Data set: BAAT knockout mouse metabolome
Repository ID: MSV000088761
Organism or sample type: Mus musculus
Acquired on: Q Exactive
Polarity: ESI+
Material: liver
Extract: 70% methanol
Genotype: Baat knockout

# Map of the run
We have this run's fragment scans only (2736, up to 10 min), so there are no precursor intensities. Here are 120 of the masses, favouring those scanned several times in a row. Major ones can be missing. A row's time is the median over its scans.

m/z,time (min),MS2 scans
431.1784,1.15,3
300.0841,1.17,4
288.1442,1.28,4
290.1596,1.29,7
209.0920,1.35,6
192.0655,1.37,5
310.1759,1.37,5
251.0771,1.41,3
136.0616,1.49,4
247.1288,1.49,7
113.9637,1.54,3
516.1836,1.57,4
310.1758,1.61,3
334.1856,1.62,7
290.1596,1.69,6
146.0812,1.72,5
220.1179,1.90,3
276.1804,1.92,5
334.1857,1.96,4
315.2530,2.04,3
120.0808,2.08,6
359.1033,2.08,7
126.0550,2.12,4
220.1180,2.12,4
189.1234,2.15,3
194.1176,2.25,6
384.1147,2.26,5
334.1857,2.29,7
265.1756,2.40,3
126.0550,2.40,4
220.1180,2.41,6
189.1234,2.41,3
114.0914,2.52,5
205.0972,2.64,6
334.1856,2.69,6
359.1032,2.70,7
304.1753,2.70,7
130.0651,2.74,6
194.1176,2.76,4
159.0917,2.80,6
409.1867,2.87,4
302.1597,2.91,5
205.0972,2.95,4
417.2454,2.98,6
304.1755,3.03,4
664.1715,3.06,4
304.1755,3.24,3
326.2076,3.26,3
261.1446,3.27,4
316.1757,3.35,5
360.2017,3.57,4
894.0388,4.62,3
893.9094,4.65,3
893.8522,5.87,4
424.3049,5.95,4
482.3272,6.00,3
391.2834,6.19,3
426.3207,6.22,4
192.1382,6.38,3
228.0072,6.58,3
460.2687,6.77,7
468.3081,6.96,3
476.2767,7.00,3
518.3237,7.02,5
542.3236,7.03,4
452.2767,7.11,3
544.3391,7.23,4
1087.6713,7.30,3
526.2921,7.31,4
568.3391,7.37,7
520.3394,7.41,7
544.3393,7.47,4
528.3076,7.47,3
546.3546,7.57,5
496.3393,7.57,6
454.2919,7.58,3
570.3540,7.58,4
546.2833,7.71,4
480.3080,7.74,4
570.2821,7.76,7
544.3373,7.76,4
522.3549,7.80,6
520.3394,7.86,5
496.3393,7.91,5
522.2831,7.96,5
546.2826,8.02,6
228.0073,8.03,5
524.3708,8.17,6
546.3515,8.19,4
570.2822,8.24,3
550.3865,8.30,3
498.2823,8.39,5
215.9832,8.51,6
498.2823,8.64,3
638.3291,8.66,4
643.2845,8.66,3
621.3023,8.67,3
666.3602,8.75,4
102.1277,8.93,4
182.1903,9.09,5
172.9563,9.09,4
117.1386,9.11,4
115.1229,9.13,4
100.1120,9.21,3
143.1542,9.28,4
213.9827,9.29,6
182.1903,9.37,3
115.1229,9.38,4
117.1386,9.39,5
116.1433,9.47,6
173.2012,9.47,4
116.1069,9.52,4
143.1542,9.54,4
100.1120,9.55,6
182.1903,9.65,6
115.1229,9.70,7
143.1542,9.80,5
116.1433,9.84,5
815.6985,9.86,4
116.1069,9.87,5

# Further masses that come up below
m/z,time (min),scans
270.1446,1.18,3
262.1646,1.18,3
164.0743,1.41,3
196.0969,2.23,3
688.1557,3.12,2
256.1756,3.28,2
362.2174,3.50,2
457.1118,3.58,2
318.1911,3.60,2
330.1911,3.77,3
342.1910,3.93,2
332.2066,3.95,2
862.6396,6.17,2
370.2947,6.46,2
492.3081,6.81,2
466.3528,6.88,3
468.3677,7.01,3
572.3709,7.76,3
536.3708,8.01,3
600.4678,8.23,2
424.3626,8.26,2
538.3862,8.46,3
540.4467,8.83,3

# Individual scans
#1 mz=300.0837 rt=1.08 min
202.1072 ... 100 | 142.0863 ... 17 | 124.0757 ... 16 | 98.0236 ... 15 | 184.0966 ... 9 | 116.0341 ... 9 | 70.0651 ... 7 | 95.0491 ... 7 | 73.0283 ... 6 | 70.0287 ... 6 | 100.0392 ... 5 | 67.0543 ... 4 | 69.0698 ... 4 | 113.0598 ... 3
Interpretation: [M+H]+ of C9H18NO8P, probably Phosphopantothenic acid, CC(C)(COP(=O)(O)O)C(O)C(=O)NCCC(=O)O. (p = 0.82). Class: Carboxylic acids and derivatives.
Annotated peaks: 202.1072 C9H16NO4+ (*CC(C)(C)C(O)C(=O)NCCC(=O)O) | 142.0863 C7H12NO2+ | 124.0757 C7H10NO+ | 116.0341 C4H6NO3+ (*C(=O)NCCC(=O)O) | 100.0392 C4H6NO2+ | 98.0236 C4H4NO2+ | 95.0491 C6H7O+ | 73.0283 C3H5O2+ | 70.0651 C4H8N+ | 70.0287 C3H4NO+
Possible structures for C9H18NO8P [M+H]+ (probability): Phosphopantothenic acid, CC(C)(COP(=O)(O)O)C(O)C(=O)NCCC(=O)O (82%) | other (18%)

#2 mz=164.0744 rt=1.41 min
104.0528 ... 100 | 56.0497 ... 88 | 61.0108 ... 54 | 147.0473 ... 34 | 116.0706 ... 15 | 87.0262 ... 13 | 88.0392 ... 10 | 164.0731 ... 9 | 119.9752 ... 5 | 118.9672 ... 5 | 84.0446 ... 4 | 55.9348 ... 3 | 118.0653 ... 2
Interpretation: [M+H]+, C6H13NO2S, NC(CCSC)C(=O)OC, Methionine methyl ester [level 2] No standard was run, so an isomer is possible.
Annotated peaks: 164.0731 C6H14NO2S+ precursor | 147.0473 C6H11O2S+ (NH3 lost) | 116.0706 C5H10NO2+ (CH4S lost) | 104.0528 C4H10NS+ (C2H4O2 lost) | 88.0392 C3H6NO2+ (C3H8S lost) | 87.0262 C4H7S+ (C2H7NO2 lost) | 84.0446 C4H6NO+ | 61.0108 C2H5S+ | 56.0497 C3H6N+

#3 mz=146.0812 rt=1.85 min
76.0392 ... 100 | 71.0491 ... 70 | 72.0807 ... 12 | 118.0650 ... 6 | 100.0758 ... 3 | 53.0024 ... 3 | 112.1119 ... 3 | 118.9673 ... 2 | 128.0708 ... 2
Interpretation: [M+H]+ of C6H11NO3; best candidate, uncertain: N-Isobutyrylglycine, CC(C)C(=O)NCC(=O)O. (p = 0.67).
Annotated peaks: 76.0392 C2H6NO2+ (C4H6O lost) | 72.0807 C4H10N+ (C2H2O3 lost) | 71.0491 C4H7O+ (C2H5NO2 lost)
Possible structures for C6H11NO3 [M+H]+ (probability): N-Isobutyrylglycine, CC(C)C(=O)NCC(=O)O (67%) | N-butyrylglycine, CCCC(=O)NCC(=O)O (11%) | other (22%)

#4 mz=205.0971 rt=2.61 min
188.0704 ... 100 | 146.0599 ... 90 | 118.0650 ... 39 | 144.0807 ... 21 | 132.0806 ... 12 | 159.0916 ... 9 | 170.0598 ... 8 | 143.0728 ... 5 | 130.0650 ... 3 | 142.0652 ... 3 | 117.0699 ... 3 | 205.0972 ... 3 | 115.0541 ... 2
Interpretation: C11H12N2O2, seen as [M+H]+. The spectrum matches Tryptophan, NC(Cc1c[nH]c2ccccc12)C(=O)O (MSI level 2). Stereochemistry is not determined.
Annotated peaks: 205.0972 C11H13N2O2+ precursor | 188.0704 C11H10NO2+ (NH3 lost) | 170.0598 C11H8NO+ (H2O + NH3 lost) | 159.0916 C10H11N2+ tryptophan immonium | 146.0599 C9H8NO+ (C2H5NO lost) | 144.0807 C10H10N+ (CH3NO2 lost) | 142.0652 C10H8N+ (CH5NO2 lost) | 132.0806 C9H10N+ (*Cc1c[nH]c2ccccc12) | 130.0650 C9H8N+ indolylmethyl (quinolinium) | 118.0650 C8H8N+ (*c1c[nH]c2ccccc12) | 117.0699 C9H9+ (C2H4N2O2 lost) | 115.0541 C9H7+ (C2H6N2O2 lost)

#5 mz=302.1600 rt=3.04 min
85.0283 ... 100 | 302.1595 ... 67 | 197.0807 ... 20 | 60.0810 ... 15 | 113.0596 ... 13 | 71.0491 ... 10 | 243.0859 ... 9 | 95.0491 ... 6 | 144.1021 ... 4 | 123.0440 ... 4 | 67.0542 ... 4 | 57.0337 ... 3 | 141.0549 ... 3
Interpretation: acylcarnitine; CAR 7:2;O2; C14H23NO6; [M+H]+. The places of the oxygens and of any double bond are not determined.
Annotated peaks: 302.1595 C14H24NO6+ precursor | 243.0859 C11H15O6+ (C3H9N lost) | 197.0807 C10H13O4+ | 144.1021 C7H14NO2+ | 113.0596 C6H9O2+ | 95.0491 C6H7O+ | 85.0283 C4H5O2+ | 71.0491 C4H7O+ | 60.0810 C3H10N+

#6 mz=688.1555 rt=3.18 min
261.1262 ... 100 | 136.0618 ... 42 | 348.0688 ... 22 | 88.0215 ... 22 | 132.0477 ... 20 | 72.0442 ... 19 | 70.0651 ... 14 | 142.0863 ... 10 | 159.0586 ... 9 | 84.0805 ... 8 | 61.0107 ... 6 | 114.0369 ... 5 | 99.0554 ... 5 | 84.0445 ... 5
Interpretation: C21H35N7O13P2S, seen as [M+H]+; assigned to 3'-Dephosphocoenzyme A, CC(C)(COP(=O)(O)OP(=O)(O)OCC1OC(n2cnc3c(N)ncnc32)C(O)C1O)C(O)C(=O)NCCC(=O)NCCS. (p = 0.96).
Annotated peaks: 159.0586 C6H11N2OS+ | 142.0863 C7H12NO2+ | 136.0618 C5H6N5+ protonated adenine | 132.0477 C5H10NOS+ (*CCC(=O)NCCS) | 114.0369 C5H8NS+ | 99.0554 C4H7N2O+ | 88.0215 C3H6NS+ | 84.0805 C5H10N+ | 84.0445 C4H6NO+ | 72.0442 C3H6NO+ | 70.0651 C4H8N+ | 61.0107 C2H5S+
Possible structures for C21H35N7O13P2S [M+H]+ (probability): 3'-Dephosphocoenzyme A, CC(C)(COP(=O)(O)OP(=O)(O)OCC1OC(n2cnc3c(N)ncnc32)C(O)C1O)C(O)C(=O)NCCC(=O)NCCS (96%) | other (4%)

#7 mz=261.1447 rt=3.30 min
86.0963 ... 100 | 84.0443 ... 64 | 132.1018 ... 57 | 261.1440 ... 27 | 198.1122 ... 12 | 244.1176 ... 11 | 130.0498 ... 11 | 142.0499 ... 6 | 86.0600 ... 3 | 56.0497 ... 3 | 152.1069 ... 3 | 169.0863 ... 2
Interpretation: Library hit: gamma-Glutamylleucine; C11H20N2O5; [M+H]+; CC(C)CC(NC(=O)CCC(N)C(=O)O)C(=O)O. Regioisomers cannot be ruled out by MS2. (Organic acids and derivatives > Carboxylic acids and derivatives).
Annotated peaks: 261.1440 C11H21N2O5+ precursor | 244.1176 C11H18NO5+ (NH3 lost) | 198.1122 C10H16NO3+ (CH5NO2 lost) | 169.0863 C9H13O3+ (C2H8N2O2 lost) | 152.1069 C9H14NO+ | 142.0499 C6H8NO3+ | 132.1018 C6H14NO2+ | 130.0498 C5H8NO3+ | 86.0963 C5H12N+ | 86.0600 C4H8NO+ | 84.0443 C4H6NO+ | 56.0497 C3H6N+

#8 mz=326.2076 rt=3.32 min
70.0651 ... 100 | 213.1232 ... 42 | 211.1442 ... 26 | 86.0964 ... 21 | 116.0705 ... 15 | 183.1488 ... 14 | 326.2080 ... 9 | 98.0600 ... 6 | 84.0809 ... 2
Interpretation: Tentatively Ile-Pro-Pro, CCC(C)C(N)C(=O)N1CCCC1C(=O)N1CCCC1C(=O)O or a related isomer (C16H27N3O4, [M+H]+). (p = 0.57). Class: Polypeptides.
Annotated peaks: 326.2080 C16H28N3O4+ precursor | 213.1232 C10H17N2O3+ | 211.1442 C11H19N2O2+ | 183.1488 C10H19N2O+ | 116.0705 C5H10NO2+ | 98.0600 C5H8NO+ | 86.0964 C5H12N+ | 70.0651 C4H8N+

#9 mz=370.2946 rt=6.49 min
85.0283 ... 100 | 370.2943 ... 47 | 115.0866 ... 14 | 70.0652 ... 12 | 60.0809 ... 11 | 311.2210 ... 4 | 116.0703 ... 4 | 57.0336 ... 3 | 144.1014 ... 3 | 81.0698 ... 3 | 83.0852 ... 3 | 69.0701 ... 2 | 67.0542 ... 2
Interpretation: Fragments are those of a acylcarnitine. Mass fits CAR 14:1, C21H39NO4, as [M+H]+.
Annotated peaks: 370.2943 C21H40NO4+ precursor | 311.2210 C18H31O4+ (C3H9N lost) | 85.0283 C4H5O2+ | 70.0652 C4H8N+ | 60.0809 C3H10N+

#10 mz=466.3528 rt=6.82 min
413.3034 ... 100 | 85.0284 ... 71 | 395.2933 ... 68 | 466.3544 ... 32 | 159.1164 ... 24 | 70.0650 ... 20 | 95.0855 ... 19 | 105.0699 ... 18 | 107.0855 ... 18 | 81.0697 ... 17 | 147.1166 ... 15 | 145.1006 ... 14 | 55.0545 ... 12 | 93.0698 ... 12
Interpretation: acylcarnitine; CAR 20:3;O; C27H47NO5; [M+H]+. The places of the oxygens and of any double bond are not determined.
Annotated peaks: 466.3544 C27H48NO5+ precursor | 413.3034 C27H41O3+ (2 H2O + NH3 lost) | 395.2933 C27H39O2+ | 159.1164 C12H15+ | 147.1166 C11H15+ | 145.1006 C11H13+ | 107.0855 C8H11+ | 105.0699 C8H9+ | 95.0855 C7H11+ | 93.0698 C7H9+ | 85.0284 C4H5O2+ | 81.0697 C6H9+ | 70.0650 C4H8N+ | 55.0545 C4H7+

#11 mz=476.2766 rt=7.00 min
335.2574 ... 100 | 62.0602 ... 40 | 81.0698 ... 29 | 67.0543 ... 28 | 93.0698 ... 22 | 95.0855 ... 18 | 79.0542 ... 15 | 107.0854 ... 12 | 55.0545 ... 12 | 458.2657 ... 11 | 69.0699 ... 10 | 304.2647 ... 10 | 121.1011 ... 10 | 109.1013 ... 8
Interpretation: Level 3: LPE 18:3 | C23H42NO7P | [M+H]+.
Annotated peaks: 458.2657 C23H41NO6P+ (H2O lost) | 335.2574 C21H35O3+ | 304.2647 C20H34NO+ | 121.1011 C9H13+ | 109.1013 C8H13+ | 107.0854 C8H11+ | 95.0855 C7H11+ | 93.0698 C7H9+ | 81.0698 C6H9+ | 79.0542 C6H7+ | 69.0699 C5H9+ | 67.0543 C5H7+ | 62.0602 C2H8NO+ | 55.0545 C4H7+

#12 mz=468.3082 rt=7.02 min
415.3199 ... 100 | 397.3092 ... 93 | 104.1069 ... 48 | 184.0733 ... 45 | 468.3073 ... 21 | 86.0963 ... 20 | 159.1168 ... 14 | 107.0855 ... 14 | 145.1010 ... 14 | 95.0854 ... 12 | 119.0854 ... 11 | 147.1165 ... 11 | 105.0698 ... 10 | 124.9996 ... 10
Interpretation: LPC 14:0, C22H46NO7P, [M+H]+; lysophosphatidylcholine by its class-specific fragments.
Annotated peaks: 468.3073 C22H47NO7P+ precursor | 397.3092 C20H46O5P+ (C2HNO2 lost) | 184.0733 C5H15NO4P+ | 159.1168 C12H15+ | 147.1165 C11H15+ | 145.1010 C11H13+ | 124.9996 C2H6O4P+ | 119.0854 C9H11+ | 107.0855 C8H11+ | 105.0698 C8H9+ | 104.1069 C5H14NO+ | 95.0854 C7H11+ | 86.0963 C5H12N+

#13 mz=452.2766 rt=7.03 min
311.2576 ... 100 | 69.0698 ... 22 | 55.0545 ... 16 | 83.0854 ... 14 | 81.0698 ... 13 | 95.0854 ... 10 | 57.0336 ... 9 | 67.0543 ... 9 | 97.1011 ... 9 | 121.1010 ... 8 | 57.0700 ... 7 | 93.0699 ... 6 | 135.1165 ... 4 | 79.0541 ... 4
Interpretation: Lipid: LPE 16:1 (C21H42NO7P, [M+H]+). Double-bond position and branching are not determined.
Annotated peaks: 311.2576 C19H35O3+ | 135.1165 C10H15+ | 121.1010 C9H13+ | 97.1011 C7H13+ | 95.0854 C7H11+ | 93.0699 C7H9+ | 83.0854 C6H11+ | 81.0698 C6H9+ | 79.0541 C6H7+ | 69.0698 C5H9+ | 67.0543 C5H7+ | 57.0700 C4H9+ | 57.0336 C3H5O+ | 55.0545 C4H7+

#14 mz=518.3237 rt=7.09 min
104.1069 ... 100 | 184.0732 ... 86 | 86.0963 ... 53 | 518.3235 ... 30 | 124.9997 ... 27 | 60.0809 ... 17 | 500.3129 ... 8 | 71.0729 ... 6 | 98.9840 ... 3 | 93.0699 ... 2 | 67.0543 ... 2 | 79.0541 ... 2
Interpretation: LPC 18:3, C26H48NO7P, [M+H]+; lysophosphatidylcholine by its class-specific fragments. The chain is known only by its carbons and double bonds.
Annotated peaks: 518.3235 C26H49NO7P+ precursor | 500.3129 C26H47NO6P+ (H2O lost) | 184.0732 C5H15NO4P+ | 124.9997 C2H6O4P+ | 104.1069 C5H14NO+ | 86.0963 C5H12N+ | 60.0809 C3H10N+

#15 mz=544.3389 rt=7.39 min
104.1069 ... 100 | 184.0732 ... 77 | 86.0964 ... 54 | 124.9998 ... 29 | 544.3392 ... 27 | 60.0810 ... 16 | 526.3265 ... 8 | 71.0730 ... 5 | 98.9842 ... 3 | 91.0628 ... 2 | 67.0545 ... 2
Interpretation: Level 3: LPC 20:4 | C28H50NO7P | [M+H]+. Double-bond position and branching are not determined.
Annotated peaks: 544.3392 C28H51NO7P+ precursor | 526.3265 C28H49NO6P+ (H2O lost) | 184.0732 C5H15NO4P+ | 124.9998 C2H6O4P+ | 104.1069 C5H14NO+ | 86.0964 C5H12N+ | 60.0810 C3H10N+

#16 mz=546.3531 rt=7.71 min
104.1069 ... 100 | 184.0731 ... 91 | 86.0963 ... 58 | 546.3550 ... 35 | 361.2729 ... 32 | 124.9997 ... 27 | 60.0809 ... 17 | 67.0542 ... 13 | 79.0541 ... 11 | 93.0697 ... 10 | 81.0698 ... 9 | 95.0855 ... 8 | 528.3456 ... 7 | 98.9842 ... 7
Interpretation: Lipid: LPC 20:3 (C28H52NO7P, [M+H]+). Double-bond position and branching are not determined.
Annotated peaks: 546.3550 C28H53NO7P+ precursor | 528.3456 C28H51NO6P+ (H2O lost) | 361.2729 C23H37O3+ | 184.0731 C5H15NO4P+ | 124.9997 C2H6O4P+ | 104.1069 C5H14NO+ | 98.9842 H4O4P+ | 95.0855 C7H11+ | 93.0697 C7H9+ | 86.0963 C5H12N+ | 81.0698 C6H9+ | 79.0541 C6H7+ | 67.0542 C5H7+ | 60.0809 C3H10N+

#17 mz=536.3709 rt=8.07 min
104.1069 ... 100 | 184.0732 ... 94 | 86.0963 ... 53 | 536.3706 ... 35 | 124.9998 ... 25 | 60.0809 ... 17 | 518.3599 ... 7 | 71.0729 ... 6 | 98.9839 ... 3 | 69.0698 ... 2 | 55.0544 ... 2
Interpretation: Level 3: LPC 19:1 | C27H54NO7P | [M+H]+. The chain is known only by its carbons and double bonds.
Annotated peaks: 536.3706 C27H55NO7P+ precursor | 518.3599 C27H53NO6P+ (H2O lost) | 184.0732 C5H15NO4P+ | 124.9998 C2H6O4P+ | 104.1069 C5H14NO+ | 86.0963 C5H12N+ | 60.0809 C3H10N+

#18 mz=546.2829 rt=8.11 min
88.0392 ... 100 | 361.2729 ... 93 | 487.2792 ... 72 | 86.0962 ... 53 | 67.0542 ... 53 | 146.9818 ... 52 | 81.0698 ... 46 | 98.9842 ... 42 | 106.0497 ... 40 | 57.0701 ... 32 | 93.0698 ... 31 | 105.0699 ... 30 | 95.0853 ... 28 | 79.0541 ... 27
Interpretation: Tentatively the lipid LPS 20:4 (C26H44NO9P, [M+H]+). This scan alone may not settle the call. (p = 0.65).
Annotated peaks: 361.2729 C23H37O3+ | 106.0497 C3H8NO3+ | 105.0699 C8H9+ | 98.9842 H4O4P+ | 95.0853 C7H11+ | 93.0698 C7H9+ | 88.0392 C3H6NO2+ | 86.0962 C5H12N+ | 81.0698 C6H9+ | 79.0541 C6H7+ | 67.0542 C5H7+ | 57.0701 C4H9+

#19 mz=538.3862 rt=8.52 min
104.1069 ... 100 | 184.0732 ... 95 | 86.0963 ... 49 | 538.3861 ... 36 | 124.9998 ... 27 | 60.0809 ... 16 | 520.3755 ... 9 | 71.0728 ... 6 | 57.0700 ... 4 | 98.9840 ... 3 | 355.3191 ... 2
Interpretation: Level 3: LPC 19:0 | C27H56NO7P | [M+H]+. Branching and the place of the chain on the backbone are not determined.
Annotated peaks: 538.3861 C27H57NO7P+ precursor | 520.3755 C27H55NO6P+ (H2O lost) | 184.0732 C5H15NO4P+ | 124.9998 C2H6O4P+ | 104.1069 C5H14NO+ | 86.0963 C5H12N+ | 60.0809 C3H10N+ | 57.0700 C4H9+

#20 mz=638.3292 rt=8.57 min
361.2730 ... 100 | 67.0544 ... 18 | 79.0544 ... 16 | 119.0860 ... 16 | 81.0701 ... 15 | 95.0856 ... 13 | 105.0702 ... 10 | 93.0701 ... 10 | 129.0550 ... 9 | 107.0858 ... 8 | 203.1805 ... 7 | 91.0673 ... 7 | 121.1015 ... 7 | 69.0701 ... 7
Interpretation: Likely the lipid LPI 20:4 (C29H49O12P, [M+NH4]+). (p = 0.89).
Annotated peaks: 361.2730 C23H37O3+ | 129.0550 C6H9O3+ | 121.1015 C9H13+ | 119.0860 C9H11+ | 107.0858 C8H11+ | 105.0702 C8H9+ | 95.0856 C7H11+ | 93.0701 C7H9+ | 81.0701 C6H9+ | 79.0544 C6H7+ | 69.0701 C5H9+ | 67.0544 C5H7+

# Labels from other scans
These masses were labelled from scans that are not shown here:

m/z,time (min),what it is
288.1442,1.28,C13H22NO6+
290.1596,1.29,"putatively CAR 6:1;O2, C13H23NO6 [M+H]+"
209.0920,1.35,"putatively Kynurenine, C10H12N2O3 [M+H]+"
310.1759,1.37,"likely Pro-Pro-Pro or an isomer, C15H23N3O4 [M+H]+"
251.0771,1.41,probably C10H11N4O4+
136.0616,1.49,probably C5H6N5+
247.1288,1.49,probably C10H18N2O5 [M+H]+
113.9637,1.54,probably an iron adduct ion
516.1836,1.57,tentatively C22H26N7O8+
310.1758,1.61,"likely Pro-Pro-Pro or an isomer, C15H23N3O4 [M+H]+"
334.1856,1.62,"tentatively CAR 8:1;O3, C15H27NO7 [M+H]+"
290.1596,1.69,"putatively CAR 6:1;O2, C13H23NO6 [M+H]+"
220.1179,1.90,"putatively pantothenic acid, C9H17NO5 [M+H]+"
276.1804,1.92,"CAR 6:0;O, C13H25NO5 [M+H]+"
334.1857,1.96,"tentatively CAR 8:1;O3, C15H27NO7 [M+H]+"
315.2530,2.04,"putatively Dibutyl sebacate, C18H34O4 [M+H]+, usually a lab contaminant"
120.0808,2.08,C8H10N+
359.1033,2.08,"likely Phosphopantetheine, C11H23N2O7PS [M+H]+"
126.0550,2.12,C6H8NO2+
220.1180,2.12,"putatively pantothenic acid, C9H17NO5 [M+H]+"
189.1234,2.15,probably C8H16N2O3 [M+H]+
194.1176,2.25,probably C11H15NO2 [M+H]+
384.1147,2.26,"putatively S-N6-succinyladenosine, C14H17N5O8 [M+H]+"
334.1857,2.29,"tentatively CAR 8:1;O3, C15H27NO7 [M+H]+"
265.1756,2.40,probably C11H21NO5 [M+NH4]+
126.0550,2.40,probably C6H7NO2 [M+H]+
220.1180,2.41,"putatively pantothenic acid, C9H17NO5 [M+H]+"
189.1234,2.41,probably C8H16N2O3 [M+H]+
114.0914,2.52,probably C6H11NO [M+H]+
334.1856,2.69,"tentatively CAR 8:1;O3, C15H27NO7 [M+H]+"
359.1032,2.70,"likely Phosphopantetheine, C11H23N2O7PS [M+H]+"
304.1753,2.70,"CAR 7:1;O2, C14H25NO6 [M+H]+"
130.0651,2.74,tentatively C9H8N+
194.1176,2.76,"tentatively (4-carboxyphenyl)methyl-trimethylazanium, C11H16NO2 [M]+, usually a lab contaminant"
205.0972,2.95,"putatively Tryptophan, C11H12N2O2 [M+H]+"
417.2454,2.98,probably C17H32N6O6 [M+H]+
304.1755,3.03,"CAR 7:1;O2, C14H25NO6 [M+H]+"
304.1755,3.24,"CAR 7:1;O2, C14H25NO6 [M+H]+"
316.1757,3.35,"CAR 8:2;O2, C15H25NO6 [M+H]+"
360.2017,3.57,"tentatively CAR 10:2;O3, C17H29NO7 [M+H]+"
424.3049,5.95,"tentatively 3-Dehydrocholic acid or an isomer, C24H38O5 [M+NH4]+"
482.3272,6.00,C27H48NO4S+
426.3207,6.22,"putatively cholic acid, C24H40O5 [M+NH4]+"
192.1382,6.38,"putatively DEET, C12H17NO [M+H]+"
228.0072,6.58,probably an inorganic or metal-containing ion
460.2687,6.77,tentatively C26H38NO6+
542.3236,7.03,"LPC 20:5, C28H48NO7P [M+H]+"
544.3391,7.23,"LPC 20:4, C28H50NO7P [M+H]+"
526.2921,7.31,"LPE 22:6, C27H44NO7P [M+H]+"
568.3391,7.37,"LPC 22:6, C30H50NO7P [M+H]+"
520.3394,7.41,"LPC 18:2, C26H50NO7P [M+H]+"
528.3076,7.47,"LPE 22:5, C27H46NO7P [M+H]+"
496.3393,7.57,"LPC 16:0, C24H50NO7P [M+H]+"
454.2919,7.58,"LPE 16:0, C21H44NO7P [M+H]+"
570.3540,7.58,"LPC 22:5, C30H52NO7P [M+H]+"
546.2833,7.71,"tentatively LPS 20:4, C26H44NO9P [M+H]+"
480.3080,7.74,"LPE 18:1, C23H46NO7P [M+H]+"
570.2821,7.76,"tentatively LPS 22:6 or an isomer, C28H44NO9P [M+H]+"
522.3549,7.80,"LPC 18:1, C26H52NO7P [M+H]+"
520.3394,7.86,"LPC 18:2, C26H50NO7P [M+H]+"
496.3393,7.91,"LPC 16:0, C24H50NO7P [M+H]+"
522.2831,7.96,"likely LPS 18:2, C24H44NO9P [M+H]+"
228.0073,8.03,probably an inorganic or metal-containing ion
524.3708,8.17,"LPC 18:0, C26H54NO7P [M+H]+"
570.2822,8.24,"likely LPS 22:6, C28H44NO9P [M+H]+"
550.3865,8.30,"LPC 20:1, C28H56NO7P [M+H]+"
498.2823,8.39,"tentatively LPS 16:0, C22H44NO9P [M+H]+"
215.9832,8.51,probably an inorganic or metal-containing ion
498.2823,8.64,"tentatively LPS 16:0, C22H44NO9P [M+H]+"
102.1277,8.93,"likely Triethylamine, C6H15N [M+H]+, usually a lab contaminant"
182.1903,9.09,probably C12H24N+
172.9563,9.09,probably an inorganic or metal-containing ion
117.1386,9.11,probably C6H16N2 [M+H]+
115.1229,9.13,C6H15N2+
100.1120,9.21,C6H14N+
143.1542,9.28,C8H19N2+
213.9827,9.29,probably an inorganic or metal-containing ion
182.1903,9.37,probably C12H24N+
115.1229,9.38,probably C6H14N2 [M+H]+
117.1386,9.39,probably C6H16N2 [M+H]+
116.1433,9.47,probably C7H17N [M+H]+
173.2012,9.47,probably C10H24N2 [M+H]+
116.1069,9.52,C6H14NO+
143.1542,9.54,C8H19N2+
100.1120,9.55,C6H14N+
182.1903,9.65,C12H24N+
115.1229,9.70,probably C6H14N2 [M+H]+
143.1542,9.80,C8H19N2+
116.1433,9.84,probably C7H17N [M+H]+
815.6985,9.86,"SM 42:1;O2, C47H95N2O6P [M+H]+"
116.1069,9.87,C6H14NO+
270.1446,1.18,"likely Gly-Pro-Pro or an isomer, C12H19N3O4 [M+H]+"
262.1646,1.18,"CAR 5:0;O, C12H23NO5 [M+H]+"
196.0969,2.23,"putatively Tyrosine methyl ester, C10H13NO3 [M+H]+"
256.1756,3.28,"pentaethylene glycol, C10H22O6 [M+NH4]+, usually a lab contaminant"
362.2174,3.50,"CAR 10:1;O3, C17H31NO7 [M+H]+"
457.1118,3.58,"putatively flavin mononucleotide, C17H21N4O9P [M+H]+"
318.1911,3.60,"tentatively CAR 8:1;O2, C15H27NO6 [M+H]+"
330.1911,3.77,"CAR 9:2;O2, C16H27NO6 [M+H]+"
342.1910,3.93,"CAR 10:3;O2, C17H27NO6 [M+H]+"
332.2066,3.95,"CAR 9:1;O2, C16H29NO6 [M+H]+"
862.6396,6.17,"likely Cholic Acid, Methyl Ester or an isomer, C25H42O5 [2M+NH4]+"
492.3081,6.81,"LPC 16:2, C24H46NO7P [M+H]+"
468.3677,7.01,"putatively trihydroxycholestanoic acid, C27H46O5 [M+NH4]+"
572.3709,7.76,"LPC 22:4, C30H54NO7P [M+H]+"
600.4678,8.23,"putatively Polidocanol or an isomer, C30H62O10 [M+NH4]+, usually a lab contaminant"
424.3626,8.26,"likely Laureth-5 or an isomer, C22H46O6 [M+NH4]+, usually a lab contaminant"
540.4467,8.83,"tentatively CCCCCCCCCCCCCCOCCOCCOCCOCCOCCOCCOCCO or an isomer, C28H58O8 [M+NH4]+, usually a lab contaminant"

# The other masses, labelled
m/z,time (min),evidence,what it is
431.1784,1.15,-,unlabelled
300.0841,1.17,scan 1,"likely Phosphopantothenic acid, C9H18NO8P [M+H]+"
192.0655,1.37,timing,probably [M+H-NH3]+ of the molecule that gives 209.0920 (putatively Kynurenine)
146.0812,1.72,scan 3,"tentatively N-Isobutyrylglycine, C6H11NO3 [M+H]+"
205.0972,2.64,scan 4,"putatively Tryptophan, C11H12N2O2 [M+H]+"
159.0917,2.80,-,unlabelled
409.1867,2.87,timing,probably [2M+H]+ of the molecule that gives 205.0972 (putatively Tryptophan)
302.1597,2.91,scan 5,"CAR 7:2;O2, C14H23NO6 [M+H]+"
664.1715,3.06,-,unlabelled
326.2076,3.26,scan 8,"tentatively Ile-Pro-Pro or an isomer, C16H27N3O4 [M+H]+"
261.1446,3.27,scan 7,"putatively gamma-Glutamylleucine or an isomer, C11H20N2O5 [M+H]+"
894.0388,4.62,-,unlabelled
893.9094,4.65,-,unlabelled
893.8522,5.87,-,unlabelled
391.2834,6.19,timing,probably [M+H-H2O]+ of the molecule that gives 426.3207 (putatively cholic acid)
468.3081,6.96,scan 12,"LPC 14:0, C22H46NO7P [M+H]+"
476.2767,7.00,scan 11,"LPE 18:3, C23H42NO7P [M+H]+"
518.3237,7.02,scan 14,"LPC 18:3, C26H48NO7P [M+H]+"
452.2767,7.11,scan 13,"LPE 16:1, C21H42NO7P [M+H]+"
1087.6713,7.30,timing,probably [2M+H]+ of the molecule that gives 544.3391 (LPC 20:4)
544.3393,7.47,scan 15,"LPC 20:4, C28H50NO7P [M+H]+"
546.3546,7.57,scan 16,"LPC 20:3, C28H52NO7P [M+H]+"
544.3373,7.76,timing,probably [M+Na]+ of the molecule that gives 522.3549 (LPC 18:1)
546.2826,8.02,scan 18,"tentatively LPS 20:4, C26H44NO9P [M+H]+"
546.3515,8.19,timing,probably [M+Na]+ of the molecule that gives 524.3708 (LPC 18:0)
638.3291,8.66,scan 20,"likely LPI 20:4, C29H49O12P [M+NH4]+"
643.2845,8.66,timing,probably [M+Na]+ of the molecule that gives 638.3291 (likely LPI 20:4)
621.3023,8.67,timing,probably [M+H]+ of the molecule that gives 638.3291 (likely LPI 20:4)
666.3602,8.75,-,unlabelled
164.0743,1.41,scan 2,"putatively Methionine methyl ester, C6H13NO2S [M+H]+"
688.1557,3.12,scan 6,"3'-Dephosphocoenzyme A, C21H35N7O13P2S [M+H]+"
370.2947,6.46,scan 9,"CAR 14:1, C21H39NO4 [M+H]+"
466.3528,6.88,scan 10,"CAR 20:3;O, C27H47NO5 [M+H]+"
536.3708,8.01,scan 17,"LPC 19:1, C27H54NO7P [M+H]+"
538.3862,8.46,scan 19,"LPC 19:0, C27H56NO7P [M+H]+"

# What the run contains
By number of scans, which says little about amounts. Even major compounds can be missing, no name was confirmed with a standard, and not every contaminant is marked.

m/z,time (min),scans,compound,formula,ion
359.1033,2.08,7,likely Phosphopantetheine,C11H23N2O7PS,[M+H]+
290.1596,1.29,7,putatively CAR 6:1;O2,C13H23NO6,[M+H]+
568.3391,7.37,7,LPC 22:6,C30H50NO7P,[M+H]+
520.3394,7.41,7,LPC 18:2,C26H50NO7P,[M+H]+
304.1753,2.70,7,CAR 7:1;O2,C14H25NO6,[M+H]+
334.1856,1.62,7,tentatively CAR 8:1;O3,C15H27NO7,[M+H]+
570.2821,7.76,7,tentatively LPS 22:6 or an isomer,C28H44NO9P,[M+H]+
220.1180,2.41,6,putatively pantothenic acid,C9H17NO5,[M+H]+
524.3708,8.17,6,LPC 18:0,C26H54NO7P,[M+H]+
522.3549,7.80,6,LPC 18:1,C26H52NO7P,[M+H]+
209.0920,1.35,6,putatively Kynurenine,C10H12N2O3,[M+H]+
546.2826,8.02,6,tentatively LPS 20:4,C26H44NO9P,[M+H]+
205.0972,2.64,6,putatively Tryptophan,C11H12N2O2,[M+H]+
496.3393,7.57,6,LPC 16:0,C24H50NO7P,[M+H]+
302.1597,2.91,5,CAR 7:2;O2,C14H23NO6,[M+H]+
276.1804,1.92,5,CAR 6:0;O,C13H25NO5,[M+H]+
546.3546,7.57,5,LPC 20:3,C28H52NO7P,[M+H]+
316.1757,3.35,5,CAR 8:2;O2,C15H25NO6,[M+H]+
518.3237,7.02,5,LPC 18:3,C26H48NO7P,[M+H]+
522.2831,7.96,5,likely LPS 18:2,C24H44NO9P,[M+H]+
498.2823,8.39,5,tentatively LPS 16:0,C22H44NO9P,[M+H]+
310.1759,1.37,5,likely Pro-Pro-Pro or an isomer,C15H23N3O4,[M+H]+
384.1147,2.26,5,putatively S-N6-succinyladenosine,C14H17N5O8,[M+H]+
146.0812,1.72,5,tentatively N-Isobutyrylglycine,C6H11NO3,[M+H]+
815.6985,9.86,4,SM 42:1;O2,C47H95N2O6P,[M+H]+
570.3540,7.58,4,LPC 22:5,C30H52NO7P,[M+H]+
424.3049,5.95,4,tentatively 3-Dehydrocholic acid or an isomer,C24H38O5,[M+NH4]+
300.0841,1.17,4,likely Phosphopantothenic acid,C9H18NO8P,[M+H]+
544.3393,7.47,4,LPC 20:4,C28H50NO7P,[M+H]+
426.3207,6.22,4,putatively cholic acid,C24H40O5,[M+NH4]+
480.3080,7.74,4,LPE 18:1,C23H46NO7P,[M+H]+
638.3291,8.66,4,likely LPI 20:4,C29H49O12P,[M+NH4]+
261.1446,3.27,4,putatively gamma-Glutamylleucine or an isomer,C11H20N2O5,[M+H]+
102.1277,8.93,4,"likely Triethylamine, usually a lab contaminant",C6H15N,[M+H]+
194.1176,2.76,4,"tentatively (4-carboxyphenyl)methyl-trimethylazanium, usually a lab contaminant",C11H16NO2,[M]+
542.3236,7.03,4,LPC 20:5,C28H48NO7P,[M+H]+
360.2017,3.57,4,tentatively CAR 10:2;O3,C17H29NO7,[M+H]+
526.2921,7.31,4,LPE 22:6,C27H44NO7P,[M+H]+
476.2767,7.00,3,LPE 18:3,C23H42NO7P,[M+H]+
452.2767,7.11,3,LPE 16:1,C21H42NO7P,[M+H]+
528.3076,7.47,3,LPE 22:5,C27H46NO7P,[M+H]+
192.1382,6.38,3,putatively DEET,C12H17NO,[M+H]+
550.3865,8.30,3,LPC 20:1,C28H56NO7P,[M+H]+
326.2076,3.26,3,tentatively Ile-Pro-Pro or an isomer,C16H27N3O4,[M+H]+
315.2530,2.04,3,"putatively Dibutyl sebacate, usually a lab contaminant",C18H34O4,[M+H]+
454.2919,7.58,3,LPE 16:0,C21H44NO7P,[M+H]+
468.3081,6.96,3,LPC 14:0,C22H46NO7P,[M+H]+
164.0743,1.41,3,putatively Methionine methyl ester,C6H13NO2S,[M+H]+
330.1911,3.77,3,CAR 9:2;O2,C16H27NO6,[M+H]+
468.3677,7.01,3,putatively trihydroxycholestanoic acid,C27H46O5,[M+NH4]+
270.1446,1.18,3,likely Gly-Pro-Pro or an isomer,C12H19N3O4,[M+H]+
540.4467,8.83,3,"tentatively CCCCCCCCCCCCCCOCCOCCOCCOCCOCCOCCOCCO or an isomer, usually a lab contaminant",C28H58O8,[M+NH4]+
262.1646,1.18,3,CAR 5:0;O,C12H23NO5,[M+H]+
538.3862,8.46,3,LPC 19:0,C27H56NO7P,[M+H]+
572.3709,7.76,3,LPC 22:4,C30H54NO7P,[M+H]+
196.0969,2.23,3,putatively Tyrosine methyl ester,C10H13NO3,[M+H]+
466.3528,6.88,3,CAR 20:3;O,C27H47NO5,[M+H]+
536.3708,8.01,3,LPC 19:1,C27H54NO7P,[M+H]+
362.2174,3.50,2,CAR 10:1;O3,C17H31NO7,[M+H]+
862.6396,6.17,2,"likely Cholic Acid, Methyl Ester or an isomer",C25H42O5,[2M+NH4]+
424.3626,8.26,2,"likely Laureth-5 or an isomer, usually a lab contaminant",C22H46O6,[M+NH4]+
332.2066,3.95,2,CAR 9:1;O2,C16H29NO6,[M+H]+
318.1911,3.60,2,tentatively CAR 8:1;O2,C15H27NO6,[M+H]+
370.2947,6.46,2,CAR 14:1,C21H39NO4,[M+H]+
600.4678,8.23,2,"putatively Polidocanol or an isomer, usually a lab contaminant",C30H62O10,[M+NH4]+
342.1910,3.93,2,CAR 10:3;O2,C17H27NO6,[M+H]+
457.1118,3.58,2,putatively flavin mononucleotide,C17H21N4O9P,[M+H]+
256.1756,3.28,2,"pentaethylene glycol, usually a lab contaminant",C10H22O6,[M+NH4]+
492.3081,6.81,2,LPC 16:2,C24H46NO7P,[M+H]+
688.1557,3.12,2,3'-Dephosphocoenzyme A,C21H35N7O13P2S,[M+H]+